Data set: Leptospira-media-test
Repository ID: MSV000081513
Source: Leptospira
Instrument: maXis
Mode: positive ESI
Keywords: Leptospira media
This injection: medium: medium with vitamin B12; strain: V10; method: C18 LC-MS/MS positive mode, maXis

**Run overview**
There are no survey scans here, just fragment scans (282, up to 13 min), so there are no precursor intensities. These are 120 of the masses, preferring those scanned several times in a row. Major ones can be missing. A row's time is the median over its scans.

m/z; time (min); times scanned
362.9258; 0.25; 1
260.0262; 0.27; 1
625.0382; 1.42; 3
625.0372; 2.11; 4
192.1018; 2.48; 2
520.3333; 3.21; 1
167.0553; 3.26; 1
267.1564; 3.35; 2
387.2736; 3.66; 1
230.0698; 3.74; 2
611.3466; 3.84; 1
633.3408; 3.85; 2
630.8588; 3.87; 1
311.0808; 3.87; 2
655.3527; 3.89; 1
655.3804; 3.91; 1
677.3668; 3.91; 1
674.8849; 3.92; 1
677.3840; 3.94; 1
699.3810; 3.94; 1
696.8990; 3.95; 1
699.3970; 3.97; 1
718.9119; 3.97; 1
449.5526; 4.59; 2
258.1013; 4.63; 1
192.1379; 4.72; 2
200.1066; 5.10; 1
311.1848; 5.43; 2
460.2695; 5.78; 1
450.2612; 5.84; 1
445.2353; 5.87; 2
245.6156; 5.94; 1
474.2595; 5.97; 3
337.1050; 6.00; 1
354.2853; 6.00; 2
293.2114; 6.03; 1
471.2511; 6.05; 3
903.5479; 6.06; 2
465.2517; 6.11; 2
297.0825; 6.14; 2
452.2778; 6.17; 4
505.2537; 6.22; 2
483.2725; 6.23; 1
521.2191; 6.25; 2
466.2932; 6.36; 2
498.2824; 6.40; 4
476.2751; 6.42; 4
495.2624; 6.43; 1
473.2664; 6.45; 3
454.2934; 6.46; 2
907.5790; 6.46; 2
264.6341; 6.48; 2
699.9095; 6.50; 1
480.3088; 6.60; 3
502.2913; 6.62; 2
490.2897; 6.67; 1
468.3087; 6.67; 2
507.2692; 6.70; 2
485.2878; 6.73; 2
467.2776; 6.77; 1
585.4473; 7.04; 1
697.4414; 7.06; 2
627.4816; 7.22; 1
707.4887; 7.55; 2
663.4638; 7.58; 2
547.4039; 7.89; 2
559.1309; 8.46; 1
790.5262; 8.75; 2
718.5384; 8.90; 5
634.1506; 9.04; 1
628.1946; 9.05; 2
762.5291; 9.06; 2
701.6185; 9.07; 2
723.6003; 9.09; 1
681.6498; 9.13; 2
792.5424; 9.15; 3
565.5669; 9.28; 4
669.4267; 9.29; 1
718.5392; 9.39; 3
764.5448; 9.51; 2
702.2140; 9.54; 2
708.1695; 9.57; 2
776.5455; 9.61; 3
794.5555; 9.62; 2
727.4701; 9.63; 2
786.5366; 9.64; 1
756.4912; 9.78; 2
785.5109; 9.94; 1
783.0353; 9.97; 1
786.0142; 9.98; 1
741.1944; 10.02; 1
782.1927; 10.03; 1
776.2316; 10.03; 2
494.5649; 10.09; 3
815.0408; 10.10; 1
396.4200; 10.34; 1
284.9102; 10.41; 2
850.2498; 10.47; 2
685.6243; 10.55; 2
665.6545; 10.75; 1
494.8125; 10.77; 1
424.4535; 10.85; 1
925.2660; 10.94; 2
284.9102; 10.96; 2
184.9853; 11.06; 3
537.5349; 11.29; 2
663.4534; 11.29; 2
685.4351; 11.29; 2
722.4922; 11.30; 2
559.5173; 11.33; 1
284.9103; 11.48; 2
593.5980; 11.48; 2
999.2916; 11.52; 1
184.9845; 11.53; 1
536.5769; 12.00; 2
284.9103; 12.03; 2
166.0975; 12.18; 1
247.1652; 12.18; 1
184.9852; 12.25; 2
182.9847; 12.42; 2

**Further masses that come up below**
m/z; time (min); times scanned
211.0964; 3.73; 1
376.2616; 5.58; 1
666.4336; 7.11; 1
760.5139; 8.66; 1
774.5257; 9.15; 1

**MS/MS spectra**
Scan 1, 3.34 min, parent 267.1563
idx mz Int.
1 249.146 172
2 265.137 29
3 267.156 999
Tentatively Brassylic acid, O=C(O)CCCCCCCCCCCC(=O)O or a related isomer (C13H24O4, [M+Na]+).
Assigned peaks:
  267.156 = C13H24NaO4+ precursor
  249.146 = C13H22NaO3+
Chance of each structure for C13H24O4 [M+Na]+:
  Brassylic acid, O=C(O)CCCCCCCCCCCC(=O)O (40%)
  7-Megastigmene-3,5,6,9-tetraol, CC(O)C=CC1(O)C(C)(C)CC(O)CC1(C)O (3%)
  none of these (57%)

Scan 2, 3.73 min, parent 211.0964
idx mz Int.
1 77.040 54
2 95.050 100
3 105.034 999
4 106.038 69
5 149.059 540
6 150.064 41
Likely 2-(2-Hydroxyethoxy)ethyl benzoate, O=C(OCCOCCO)c1ccccc1 (C11H14O4, [M+H]+).
Assigned peaks:
  149.059 = C9H9O2+
  105.034 = C7H5O+ benzoyl
  95.050 = C6H7O+
Chance of each structure for C11H14O4 [M+H]+:
  2-(2-Hydroxyethoxy)ethyl benzoate, O=C(OCCOCCO)c1ccccc1 (75%)
  none of these (25%)

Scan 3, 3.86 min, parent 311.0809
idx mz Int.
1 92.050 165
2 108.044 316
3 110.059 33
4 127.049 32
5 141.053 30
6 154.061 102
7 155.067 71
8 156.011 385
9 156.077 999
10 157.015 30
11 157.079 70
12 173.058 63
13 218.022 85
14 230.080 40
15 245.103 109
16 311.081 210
Likely Sulfadimethoxine, COc1cc(NS(=O)(=O)c2ccc(N)cc2)nc(OC)n1 (C12H14N4O4S, [M+H]+).
Assigned peaks:
  311.081 = C12H15N4O4S+ precursor
  245.103 = C12H13N4O2+
  218.022 = C6H8N3O4S+
  156.077 = C6H10N3O2+
  156.011 = C6H6NO2S+
  154.061 = C6H8N3O2+
  108.044 = C6H6NO+
  92.050 = C6H6N+
Chance of each structure for C12H14N4O4S [M+H]+:
  Sulfadimethoxine, COc1cc(NS(=O)(=O)c2ccc(N)cc2)nc(OC)n1 (79%)
  sulphamoprine, COc1cc(OC)nc(NS(=O)(=O)c2ccc(N)cc2)n1 (9%)
  Sulfadoxine, COc1ncnc(NS(=O)(=O)c2ccc(N)cc2)c1OC (5%)
  none of these (7%)

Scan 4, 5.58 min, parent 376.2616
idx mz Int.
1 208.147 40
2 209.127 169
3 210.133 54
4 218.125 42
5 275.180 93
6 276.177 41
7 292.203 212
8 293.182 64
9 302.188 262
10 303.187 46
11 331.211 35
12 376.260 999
[M+H]+ of C21H33N3O3; best candidate, uncertain: CC(C)(C)C(=O)Nc1cc(NC(=O)C(C)(C)C)cc(NC(=O)C(C)(C)C)c1. A better scan would help confirm this.
Assigned peaks:
  376.260 = C21H34N3O3+ precursor
  292.203 = C16H26N3O2+
  209.127 = C11H17N2O2+
Chance of each structure for C21H33N3O3 [M+H]+:
  CC(C)(C)C(=O)Nc1cc(NC(=O)C(C)(C)C)cc(NC(=O)C(C)(C)C)c1 (62%)
  N-[3,5-bis(2-methylbutanoylamino)phenyl]-2-methylbutanamide, CCC(C)C(=O)Nc1cc(NC(=O)C(C)CC)cc(NC(=O)C(C)CC)c1 (4%)
  N-[3,5-bis(3-methylbutanoylamino)phenyl]-3-methylbutanamide, CC(C)CC(=O)Nc1cc(NC(=O)CC(C)C)cc(NC(=O)CC(C)C)c1 (3%)
  none of these (31%)

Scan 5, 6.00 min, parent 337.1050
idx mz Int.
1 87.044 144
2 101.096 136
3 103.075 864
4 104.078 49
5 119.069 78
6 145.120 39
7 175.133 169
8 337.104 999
[M+Na]+ of C18H18O5; best candidate, uncertain: Diethylene glycol dibenzoate, O=C(OCCOCCOC(=O)c1ccccc1)c1ccccc1.
Assigned peaks:
  337.104 = C18H18NaO5+ precursor
  119.069 = C5H11O3+
  103.075 = C5H11O2+
  101.096 = C6H13O+
  87.044 = C4H7O2+
Chance of each structure for C18H18O5 [M+Na]+:
  Diethylene glycol dibenzoate, O=C(OCCOCCOC(=O)c1ccccc1)c1ccccc1 (64%)
  none of these (36%)

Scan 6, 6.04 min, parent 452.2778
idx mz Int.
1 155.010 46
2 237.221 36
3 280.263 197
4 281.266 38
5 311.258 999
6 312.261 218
[M+H]+ of LPE 16:1, C21H42NO7P (rule-based lipid annotation).
Assigned peaks:
  311.258 = C19H35O3+
  280.263 = C18H34NO+
  155.010 = C3H8O5P+

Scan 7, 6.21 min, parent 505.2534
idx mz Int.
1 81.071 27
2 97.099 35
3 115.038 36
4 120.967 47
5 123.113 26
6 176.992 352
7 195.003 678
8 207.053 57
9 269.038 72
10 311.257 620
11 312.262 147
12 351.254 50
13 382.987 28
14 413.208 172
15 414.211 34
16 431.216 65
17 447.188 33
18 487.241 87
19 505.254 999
[M+Na]+ of LPG 16:1, C22H43O9P.
Assigned peaks:
  505.254 = C22H43NaO9P+ precursor
  487.241 = C22H41NaO8P+
  431.216 = C19H37NaO7P+
  351.254 = C21H35O4+
  195.003 = C3H9NaO6P+
  176.992 = C3H7NaO5P+
  115.038 = C5H7O3+

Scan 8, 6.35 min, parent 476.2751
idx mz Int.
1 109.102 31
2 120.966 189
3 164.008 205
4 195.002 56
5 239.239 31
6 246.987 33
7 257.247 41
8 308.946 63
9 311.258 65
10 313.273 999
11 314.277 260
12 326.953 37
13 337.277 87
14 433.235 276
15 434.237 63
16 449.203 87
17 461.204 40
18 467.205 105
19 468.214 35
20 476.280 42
Probably LPE 16:0, C21H44NO7P, as [M+Na]+.
Assigned peaks:
  476.280 = C21H44NNaO7P+ precursor
  313.273 = C19H37O3+
  311.258 = C19H35O3+
  257.247 = C16H33O2+
  195.002 = C3H9NaO6P+
  164.008 = C2H8NNaO4P+

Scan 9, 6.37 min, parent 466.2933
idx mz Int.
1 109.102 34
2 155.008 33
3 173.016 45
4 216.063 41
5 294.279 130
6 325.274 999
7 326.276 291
Lipid: LPE 17:1 (C22H44NO7P, [M+H]+).
Assigned peaks:
  325.274 = C20H37O3+
  294.279 = C19H36NO+
  216.063 = C5H15NO6P+

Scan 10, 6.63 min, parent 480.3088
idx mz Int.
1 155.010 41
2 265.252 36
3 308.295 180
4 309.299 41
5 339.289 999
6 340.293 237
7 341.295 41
Lipid: LPE 18:1 (C23H46NO7P, [M+H]+).
Assigned peaks:
  339.289 = C21H39O3+
  308.295 = C20H38NO+
  155.010 = C3H8O5P+

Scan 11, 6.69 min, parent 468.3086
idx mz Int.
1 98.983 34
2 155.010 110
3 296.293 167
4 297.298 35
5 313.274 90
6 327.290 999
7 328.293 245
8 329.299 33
lysophosphatidylethanolamine; LPE 17:0; C22H46NO7P; [M+H]+.
Assigned peaks:
  327.290 = C20H39O3+
  313.274 = C19H37O3+
  296.293 = C19H38NO+
  155.010 = C3H8O5P+

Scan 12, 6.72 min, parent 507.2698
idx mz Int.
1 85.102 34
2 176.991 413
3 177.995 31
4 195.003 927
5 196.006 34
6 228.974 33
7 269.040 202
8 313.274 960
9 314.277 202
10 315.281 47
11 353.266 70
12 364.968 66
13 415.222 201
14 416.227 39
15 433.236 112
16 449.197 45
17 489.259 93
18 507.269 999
[M+Na]+ of LPG 16:0, C22H45O9P.
Assigned peaks:
  507.269 = C22H45NaO9P+ precursor
  489.259 = C22H43NaO8P+
  433.236 = C21H38O7P+
  353.266 = C19H38NaO4+
  313.274 = C19H37O3+
  195.003 = C3H9NaO6P+
  176.991 = C3H7NaO5P+

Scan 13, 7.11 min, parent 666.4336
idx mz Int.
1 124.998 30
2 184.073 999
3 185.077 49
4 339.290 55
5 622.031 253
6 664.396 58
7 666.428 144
A weak lead: PC 25:1;O2, C33H64NO10P, [M+H]+.
Assigned peaks:
  666.428 = C33H65NO10P+ precursor
  339.290 = C21H39O3+
  184.073 = C5H15NO4P+

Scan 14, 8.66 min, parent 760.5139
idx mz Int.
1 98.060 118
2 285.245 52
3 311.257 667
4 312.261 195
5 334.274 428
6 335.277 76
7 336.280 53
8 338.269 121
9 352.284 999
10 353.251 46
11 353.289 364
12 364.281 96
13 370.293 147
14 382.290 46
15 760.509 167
Tentatively CCCCCCC=CCCCCCCCC(=O)OCC(O)COP(=O)(O)OCC(NC(=O)CCCCCCCC=CCCCCCCCC)C(=O)O or a related isomer (C40H74NO10P, [M+H]+). Likely class: Glycerophospholipids.
Assigned peaks:
  760.509 = C40H75NO10P+ precursor
  370.293 = C21H40NO4+
  353.251 = C17H37O7+
  352.284 = C21H38NO3+
  338.269 = C20H36NO3+
  334.274 = C21H36NO2+
  311.257 = C19H35O3+
  98.060 = C5H8NO+

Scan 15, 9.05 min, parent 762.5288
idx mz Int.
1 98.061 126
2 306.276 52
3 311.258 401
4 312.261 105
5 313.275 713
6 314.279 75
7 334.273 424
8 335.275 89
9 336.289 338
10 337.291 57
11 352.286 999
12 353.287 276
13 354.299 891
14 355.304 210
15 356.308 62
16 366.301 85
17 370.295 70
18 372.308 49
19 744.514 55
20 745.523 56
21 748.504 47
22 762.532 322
Tentatively CCCCCCCCC=CCCCCCCCC(=O)NC(COP(=O)(O)OCC(O)COC(=O)CCCCCCCCCCCCCCC)C(=O)O or a related isomer (C40H76NO10P, [M+H]+).
Assigned peaks:
  762.532 = C40H77NO10P+ precursor
  744.514 = C40H75NO9P+
  370.295 = C21H40NO4+
  366.301 = C22H40NO3+
  354.299 = C21H40NO3+
  352.286 = C21H38NO3+
  336.289 = C21H38NO2+
  334.273 = C21H36NO2+
  313.275 = C19H37O3+
  311.258 = C19H35O3+

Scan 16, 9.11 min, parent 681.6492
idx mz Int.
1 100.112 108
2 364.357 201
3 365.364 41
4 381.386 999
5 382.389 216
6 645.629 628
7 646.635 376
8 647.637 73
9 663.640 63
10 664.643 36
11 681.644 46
Tentatively CCCCCCC(O)CCCCCCCCCCC(=O)NCCCCCCNC(=O)CCCCCCCCCCC(O)CCCCCC or a related isomer (C42H84N2O4, [M+H]+).
Assigned peaks:
  681.644 = C42H85N2O4+ precursor
  663.640 = C42H83N2O3+
  645.629 = C42H81N2O2+
  381.386 = C24H49N2O+
  364.357 = C24H46NO+
  100.112 = C6H14N+

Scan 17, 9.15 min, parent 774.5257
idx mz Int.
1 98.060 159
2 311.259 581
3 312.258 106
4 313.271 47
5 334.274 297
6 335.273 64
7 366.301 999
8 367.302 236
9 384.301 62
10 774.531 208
[M+H]+ of C41H76NO10P; probably CCCCCCC=CCCCCCCCC(=O)OCC(O)COP(=O)(O)OCC(NC(=O)CCCCCCCC=CCCCCCCCCC)C(=O)O or a near isomer.
Assigned peaks:
  774.531 = C41H77NO10P+ precursor
  366.301 = C22H40NO3+
  335.273 = C25H35+
  334.274 = C21H36NO2+
  311.259 = C19H35O3+
  98.060 = C5H8NO+

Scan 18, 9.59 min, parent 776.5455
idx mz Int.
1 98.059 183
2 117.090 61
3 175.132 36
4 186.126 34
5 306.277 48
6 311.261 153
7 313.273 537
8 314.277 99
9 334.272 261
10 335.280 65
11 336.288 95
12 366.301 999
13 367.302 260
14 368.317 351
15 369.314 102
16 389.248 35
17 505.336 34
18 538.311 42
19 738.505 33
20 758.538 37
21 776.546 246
Tentatively CCCCCCCCCC=CCCCCCCCC(=O)NC(COP(=O)(O)OCC(O)COC(=O)CCCCCCCCCCCCCCC)C(=O)O or a related isomer (C41H78NO10P, [M+H]+).
Assigned peaks:
  776.546 = C41H79NO10P+ precursor
  538.311 = C25H49NO9P+
  369.314 = C26H41O+
  368.317 = C22H42NO3+
  366.301 = C22H40NO3+
  336.288 = C21H38NO2+
  335.280 = C18H39O5+
  334.272 = C21H36NO2+
  313.273 = C19H37O3+
  311.261 = C22H33N+•
  306.277 = C20H36NO+
  98.059 = C5H8NO+

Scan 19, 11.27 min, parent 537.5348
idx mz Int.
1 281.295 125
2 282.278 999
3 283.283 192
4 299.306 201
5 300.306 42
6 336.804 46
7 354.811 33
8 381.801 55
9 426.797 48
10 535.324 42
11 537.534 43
Tentatively N-[2-(hexadecanoylamino)ethyl]hexadecanamide, CCCCCCCCCCCCCCCC(=O)NCCNC(=O)CCCCCCCCCCCCCCC or a related isomer (C34H68N2O2, [M+H]+). Likely class: Fatty Acyls.
Assigned peaks:
  537.534 = C34H69N2O2+ precursor
  299.306 = C18H39N2O+
  282.278 = C18H36NO+
  281.295 = C18H37N2+

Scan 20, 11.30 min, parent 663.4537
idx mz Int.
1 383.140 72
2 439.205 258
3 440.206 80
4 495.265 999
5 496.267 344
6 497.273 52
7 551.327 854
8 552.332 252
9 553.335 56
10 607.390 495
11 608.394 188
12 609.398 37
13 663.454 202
Neutral formula C42H63O4P ([M+H]+); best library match Tris(2,4-di-tert-butylphenyl)phosphate, SMILES CC(C)(C)c1ccc(OP(=O)(Oc2ccc(C(C)(C)C)cc2C(C)(C)C)Oc2ccc(C(C)(C)C)cc2C(C)(C)C)c(C(C)(C)C)c1.
Assigned peaks:
  663.454 = C42H64O4P+ precursor
  607.390 = C38H56O4P+
  551.327 = C34H48O4P+
  495.265 = C30H40O4P+
  439.205 = C26H32O4P+
  383.140 = C22H24O4P+

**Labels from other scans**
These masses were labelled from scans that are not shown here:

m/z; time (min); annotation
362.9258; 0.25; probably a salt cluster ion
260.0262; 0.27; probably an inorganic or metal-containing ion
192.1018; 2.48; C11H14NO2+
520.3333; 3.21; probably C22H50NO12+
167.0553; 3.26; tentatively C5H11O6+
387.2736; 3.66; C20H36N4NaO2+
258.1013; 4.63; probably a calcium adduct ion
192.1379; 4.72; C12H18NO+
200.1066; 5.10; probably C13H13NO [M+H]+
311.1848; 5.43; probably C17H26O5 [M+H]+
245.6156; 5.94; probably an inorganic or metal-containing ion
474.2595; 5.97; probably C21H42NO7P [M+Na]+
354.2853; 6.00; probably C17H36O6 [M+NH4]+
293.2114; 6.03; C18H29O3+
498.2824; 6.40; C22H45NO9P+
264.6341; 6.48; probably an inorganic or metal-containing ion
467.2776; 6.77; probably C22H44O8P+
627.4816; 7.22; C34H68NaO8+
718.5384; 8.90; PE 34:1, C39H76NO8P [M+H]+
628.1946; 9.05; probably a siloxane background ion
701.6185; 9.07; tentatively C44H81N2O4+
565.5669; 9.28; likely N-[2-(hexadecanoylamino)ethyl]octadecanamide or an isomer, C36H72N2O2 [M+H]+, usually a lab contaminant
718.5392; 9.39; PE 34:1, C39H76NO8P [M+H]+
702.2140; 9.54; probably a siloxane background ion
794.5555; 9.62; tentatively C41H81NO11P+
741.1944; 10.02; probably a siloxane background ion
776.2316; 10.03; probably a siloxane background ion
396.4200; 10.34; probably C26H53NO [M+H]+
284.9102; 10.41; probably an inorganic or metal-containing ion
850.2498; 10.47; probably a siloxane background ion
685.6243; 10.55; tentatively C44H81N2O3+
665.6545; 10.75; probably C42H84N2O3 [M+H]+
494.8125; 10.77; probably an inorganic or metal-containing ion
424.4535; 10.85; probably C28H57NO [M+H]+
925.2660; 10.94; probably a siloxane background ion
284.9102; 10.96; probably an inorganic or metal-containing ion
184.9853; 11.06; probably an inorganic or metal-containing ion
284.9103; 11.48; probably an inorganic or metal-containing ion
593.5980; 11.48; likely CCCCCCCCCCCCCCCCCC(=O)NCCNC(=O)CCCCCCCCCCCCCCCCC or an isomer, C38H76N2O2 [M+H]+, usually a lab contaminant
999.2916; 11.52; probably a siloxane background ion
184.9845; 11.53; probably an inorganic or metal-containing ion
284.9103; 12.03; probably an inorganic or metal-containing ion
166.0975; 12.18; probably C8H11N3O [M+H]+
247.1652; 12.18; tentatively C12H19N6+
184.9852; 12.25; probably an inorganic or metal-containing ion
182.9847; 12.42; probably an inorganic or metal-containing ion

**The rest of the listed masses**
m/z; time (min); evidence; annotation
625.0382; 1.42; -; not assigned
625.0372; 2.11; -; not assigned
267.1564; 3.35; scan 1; tentatively Brassylic acid or an isomer, C13H24O4 [M+Na]+, usually a lab contaminant
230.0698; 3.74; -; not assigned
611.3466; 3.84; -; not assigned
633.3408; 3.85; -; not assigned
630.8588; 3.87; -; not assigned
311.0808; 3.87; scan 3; likely Sulfadimethoxine, C12H14N4O4S [M+H]+, often an added standard
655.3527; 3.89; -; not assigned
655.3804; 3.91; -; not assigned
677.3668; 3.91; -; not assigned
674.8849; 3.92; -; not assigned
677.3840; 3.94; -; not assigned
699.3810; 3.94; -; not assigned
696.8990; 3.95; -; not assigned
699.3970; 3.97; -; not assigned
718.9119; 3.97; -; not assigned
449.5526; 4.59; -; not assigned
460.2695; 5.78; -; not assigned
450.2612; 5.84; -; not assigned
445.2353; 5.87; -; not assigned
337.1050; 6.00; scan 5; tentatively Diethylene glycol dibenzoate, C18H18O5 [M+Na]+, usually a lab contaminant
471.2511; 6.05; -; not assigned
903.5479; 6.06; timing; probably [2M+H]+ of the molecule that gives 474.2595 (C21H42NO7P)
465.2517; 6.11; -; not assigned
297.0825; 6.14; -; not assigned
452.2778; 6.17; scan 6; LPE 16:1, C21H42NO7P [M+H]+
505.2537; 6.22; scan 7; LPG 16:1, C22H43O9P [M+Na]+
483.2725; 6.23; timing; probably [M+H]+ of the molecule that gives 505.2537 (LPG 16:1)
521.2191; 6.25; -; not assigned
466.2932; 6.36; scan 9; LPE 17:1, C22H44NO7P [M+H]+
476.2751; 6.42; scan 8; likely LPE 16:0, C21H44NO7P [M+Na]+
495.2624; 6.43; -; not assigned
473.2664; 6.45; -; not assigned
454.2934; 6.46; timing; probably [M+H]+ of the molecule that gives 476.2751 (likely LPE 16:0)
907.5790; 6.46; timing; probably [2M+H]+ of the molecule that gives 476.2751 (likely LPE 16:0)
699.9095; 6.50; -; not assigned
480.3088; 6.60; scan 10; LPE 18:1, C23H46NO7P [M+H]+
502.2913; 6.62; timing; probably [M+Na]+ of the molecule that gives 480.3088 (LPE 18:1)
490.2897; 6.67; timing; probably [M+Na]+ of the molecule that gives 468.3087 (LPE 17:0)
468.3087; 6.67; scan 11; LPE 17:0, C22H46NO7P [M+H]+
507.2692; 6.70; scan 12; LPG 16:0, C22H45O9P [M+Na]+
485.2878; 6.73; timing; probably [M+H]+ of the molecule that gives 507.2692 (LPG 16:0)
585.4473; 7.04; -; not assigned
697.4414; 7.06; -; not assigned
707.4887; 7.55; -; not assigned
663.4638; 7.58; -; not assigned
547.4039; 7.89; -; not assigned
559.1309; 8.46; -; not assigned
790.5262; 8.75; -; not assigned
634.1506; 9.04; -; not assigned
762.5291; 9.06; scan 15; tentatively CCCCCCCCC=CCCCCCCCC(=O)NC(COP(=O)(O)OCC(O)COC(=O)CCCCCCCCCCCCCCC)C(=O)O or an isomer, C40H76NO10P [M+H]+
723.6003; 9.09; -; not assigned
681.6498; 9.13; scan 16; tentatively CCCCCCC(O)CCCCCCCCCCC(=O)NCCCCCCNC(=O)CCCCCCCCCCC(O)CCCCCC or an isomer, C42H84N2O4 [M+H]+, usually a lab contaminant
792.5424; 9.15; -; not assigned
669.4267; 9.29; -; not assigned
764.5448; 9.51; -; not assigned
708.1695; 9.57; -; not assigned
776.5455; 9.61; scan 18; tentatively CCCCCCCCCC=CCCCCCCCC(=O)NC(COP(=O)(O)OCC(O)COC(=O)CCCCCCCCCCCCCCC)C(=O)O or an isomer, C41H78NO10P [M+H]+
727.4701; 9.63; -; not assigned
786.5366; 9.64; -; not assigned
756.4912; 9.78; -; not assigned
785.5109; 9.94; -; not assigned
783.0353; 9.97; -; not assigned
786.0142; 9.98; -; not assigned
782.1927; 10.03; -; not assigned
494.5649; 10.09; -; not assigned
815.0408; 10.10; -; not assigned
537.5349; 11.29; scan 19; tentatively N-[2-(hexadecanoylamino)ethyl]hexadecanamide or an isomer, C34H68N2O2 [M+H]+, usually a lab contaminant
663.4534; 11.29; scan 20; putatively Tris(2,4-di-tert-butylphenyl)phosphate, C42H63O4P [M+H]+, usually a lab contaminant
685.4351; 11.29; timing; probably [M+Na]+ of the molecule that gives 663.4534 (putatively Tris(2,4-di-tert-butylphenyl)phosphate), usually a lab contaminant
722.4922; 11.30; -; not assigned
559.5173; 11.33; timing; probably [M+Na]+ of the molecule that gives 537.5349 (tentatively N-[2-(hexadecanoylamino)ethyl]hexadecanamide or an isomer), usually a lab contaminant
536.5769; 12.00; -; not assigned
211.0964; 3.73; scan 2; likely 2-(2-Hydroxyethoxy)ethyl benzoate, C11H14O4 [M+H]+, usually a lab contaminant
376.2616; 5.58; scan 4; tentatively CC(C)(C)C(=O)Nc1cc(NC(=O)C(C)(C)C)cc(NC(=O)C(C)(C)C)c1, C21H33N3O3 [M+H]+, usually a lab contaminant
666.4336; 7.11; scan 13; tentatively PC 25:1;O2, C33H64NO10P [M+H]+
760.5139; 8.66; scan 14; tentatively CCCCCCC=CCCCCCCCC(=O)OCC(O)COP(=O)(O)OCC(NC(=O)CCCCCCCC=CCCCCCCCC)C(=O)O or an isomer, C40H74NO10P [M+H]+
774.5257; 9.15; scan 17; likely CCCCCCC=CCCCCCCCC(=O)OCC(O)COP(=O)(O)OCC(NC(=O)CCCCCCCC=CCCCCCCCCC)C(=O)O or an isomer, C41H76NO10P [M+H]+

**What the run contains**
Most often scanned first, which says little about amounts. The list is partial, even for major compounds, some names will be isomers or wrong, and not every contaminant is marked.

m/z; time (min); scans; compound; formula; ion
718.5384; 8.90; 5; PE 34:1; C39H76NO8P; [M+H]+
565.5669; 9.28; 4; likely N-[2-(hexadecanoylamino)ethyl]octadecanamide or an isomer, usually a lab contaminant; C36H72N2O2; [M+H]+
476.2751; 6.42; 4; likely LPE 16:0; C21H44NO7P; [M+Na]+
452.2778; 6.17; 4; LPE 16:1; C21H42NO7P; [M+H]+
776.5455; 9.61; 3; tentatively CCCCCCCCCC=CCCCCCCCC(=O)NC(COP(=O)(O)OCC(O)COC(=O)CCCCCCCCCCCCCCC)C(=O)O or an isomer; C41H78NO10P; [M+H]+
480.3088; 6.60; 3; LPE 18:1; C23H46NO7P; [M+H]+
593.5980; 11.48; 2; likely CCCCCCCCCCCCCCCCCC(=O)NCCNC(=O)CCCCCCCCCCCCCCCCC or an isomer, usually a lab contaminant; C38H76N2O2; [M+H]+
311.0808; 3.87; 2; likely Sulfadimethoxine, often an added standard; C12H14N4O4S; [M+H]+
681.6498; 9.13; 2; tentatively CCCCCCC(O)CCCCCCCCCCC(=O)NCCCCCCNC(=O)CCCCCCCCCCC(O)CCCCCC or an isomer, usually a lab contaminant; C42H84N2O4; [M+H]+
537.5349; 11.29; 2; tentatively N-[2-(hexadecanoylamino)ethyl]hexadecanamide or an isomer, usually a lab contaminant; C34H68N2O2; [M+H]+
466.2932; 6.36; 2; LPE 17:1; C22H44NO7P; [M+H]+
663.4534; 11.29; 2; putatively Tris(2,4-di-tert-butylphenyl)phosphate, usually a lab contaminant; C42H63O4P; [M+H]+
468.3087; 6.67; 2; LPE 17:0; C22H46NO7P; [M+H]+
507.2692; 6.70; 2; LPG 16:0; C22H45O9P; [M+Na]+
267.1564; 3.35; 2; tentatively Brassylic acid or an isomer, usually a lab contaminant; C13H24O4; [M+Na]+
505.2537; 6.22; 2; LPG 16:1; C22H43O9P; [M+Na]+
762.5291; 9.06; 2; tentatively CCCCCCCCC=CCCCCCCCC(=O)NC(COP(=O)(O)OCC(O)COC(=O)CCCCCCCCCCCCCCC)C(=O)O or an isomer; C40H76NO10P; [M+H]+
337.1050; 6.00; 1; tentatively Diethylene glycol dibenzoate, usually a lab contaminant; C18H18O5; [M+Na]+
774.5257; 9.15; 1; likely CCCCCCC=CCCCCCCCC(=O)OCC(O)COP(=O)(O)OCC(NC(=O)CCCCCCCC=CCCCCCCCCC)C(=O)O or an isomer; C41H76NO10P; [M+H]+
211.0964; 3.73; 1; likely 2-(2-Hydroxyethoxy)ethyl benzoate, usually a lab contaminant; C11H14O4; [M+H]+
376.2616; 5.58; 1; tentatively CC(C)(C)C(=O)Nc1cc(NC(=O)C(C)(C)C)cc(NC(=O)C(C)(C)C)c1, usually a lab contaminant; C21H33N3O3; [M+H]+
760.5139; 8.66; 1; tentatively CCCCCCC=CCCCCCCCC(=O)OCC(O)COP(=O)(O)OCC(NC(=O)CCCCCCCC=CCCCCCCCC)C(=O)O or an isomer; C40H74NO10P; [M+H]+
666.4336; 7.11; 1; tentatively PC 25:1;O2; C33H64NO10P; [M+H]+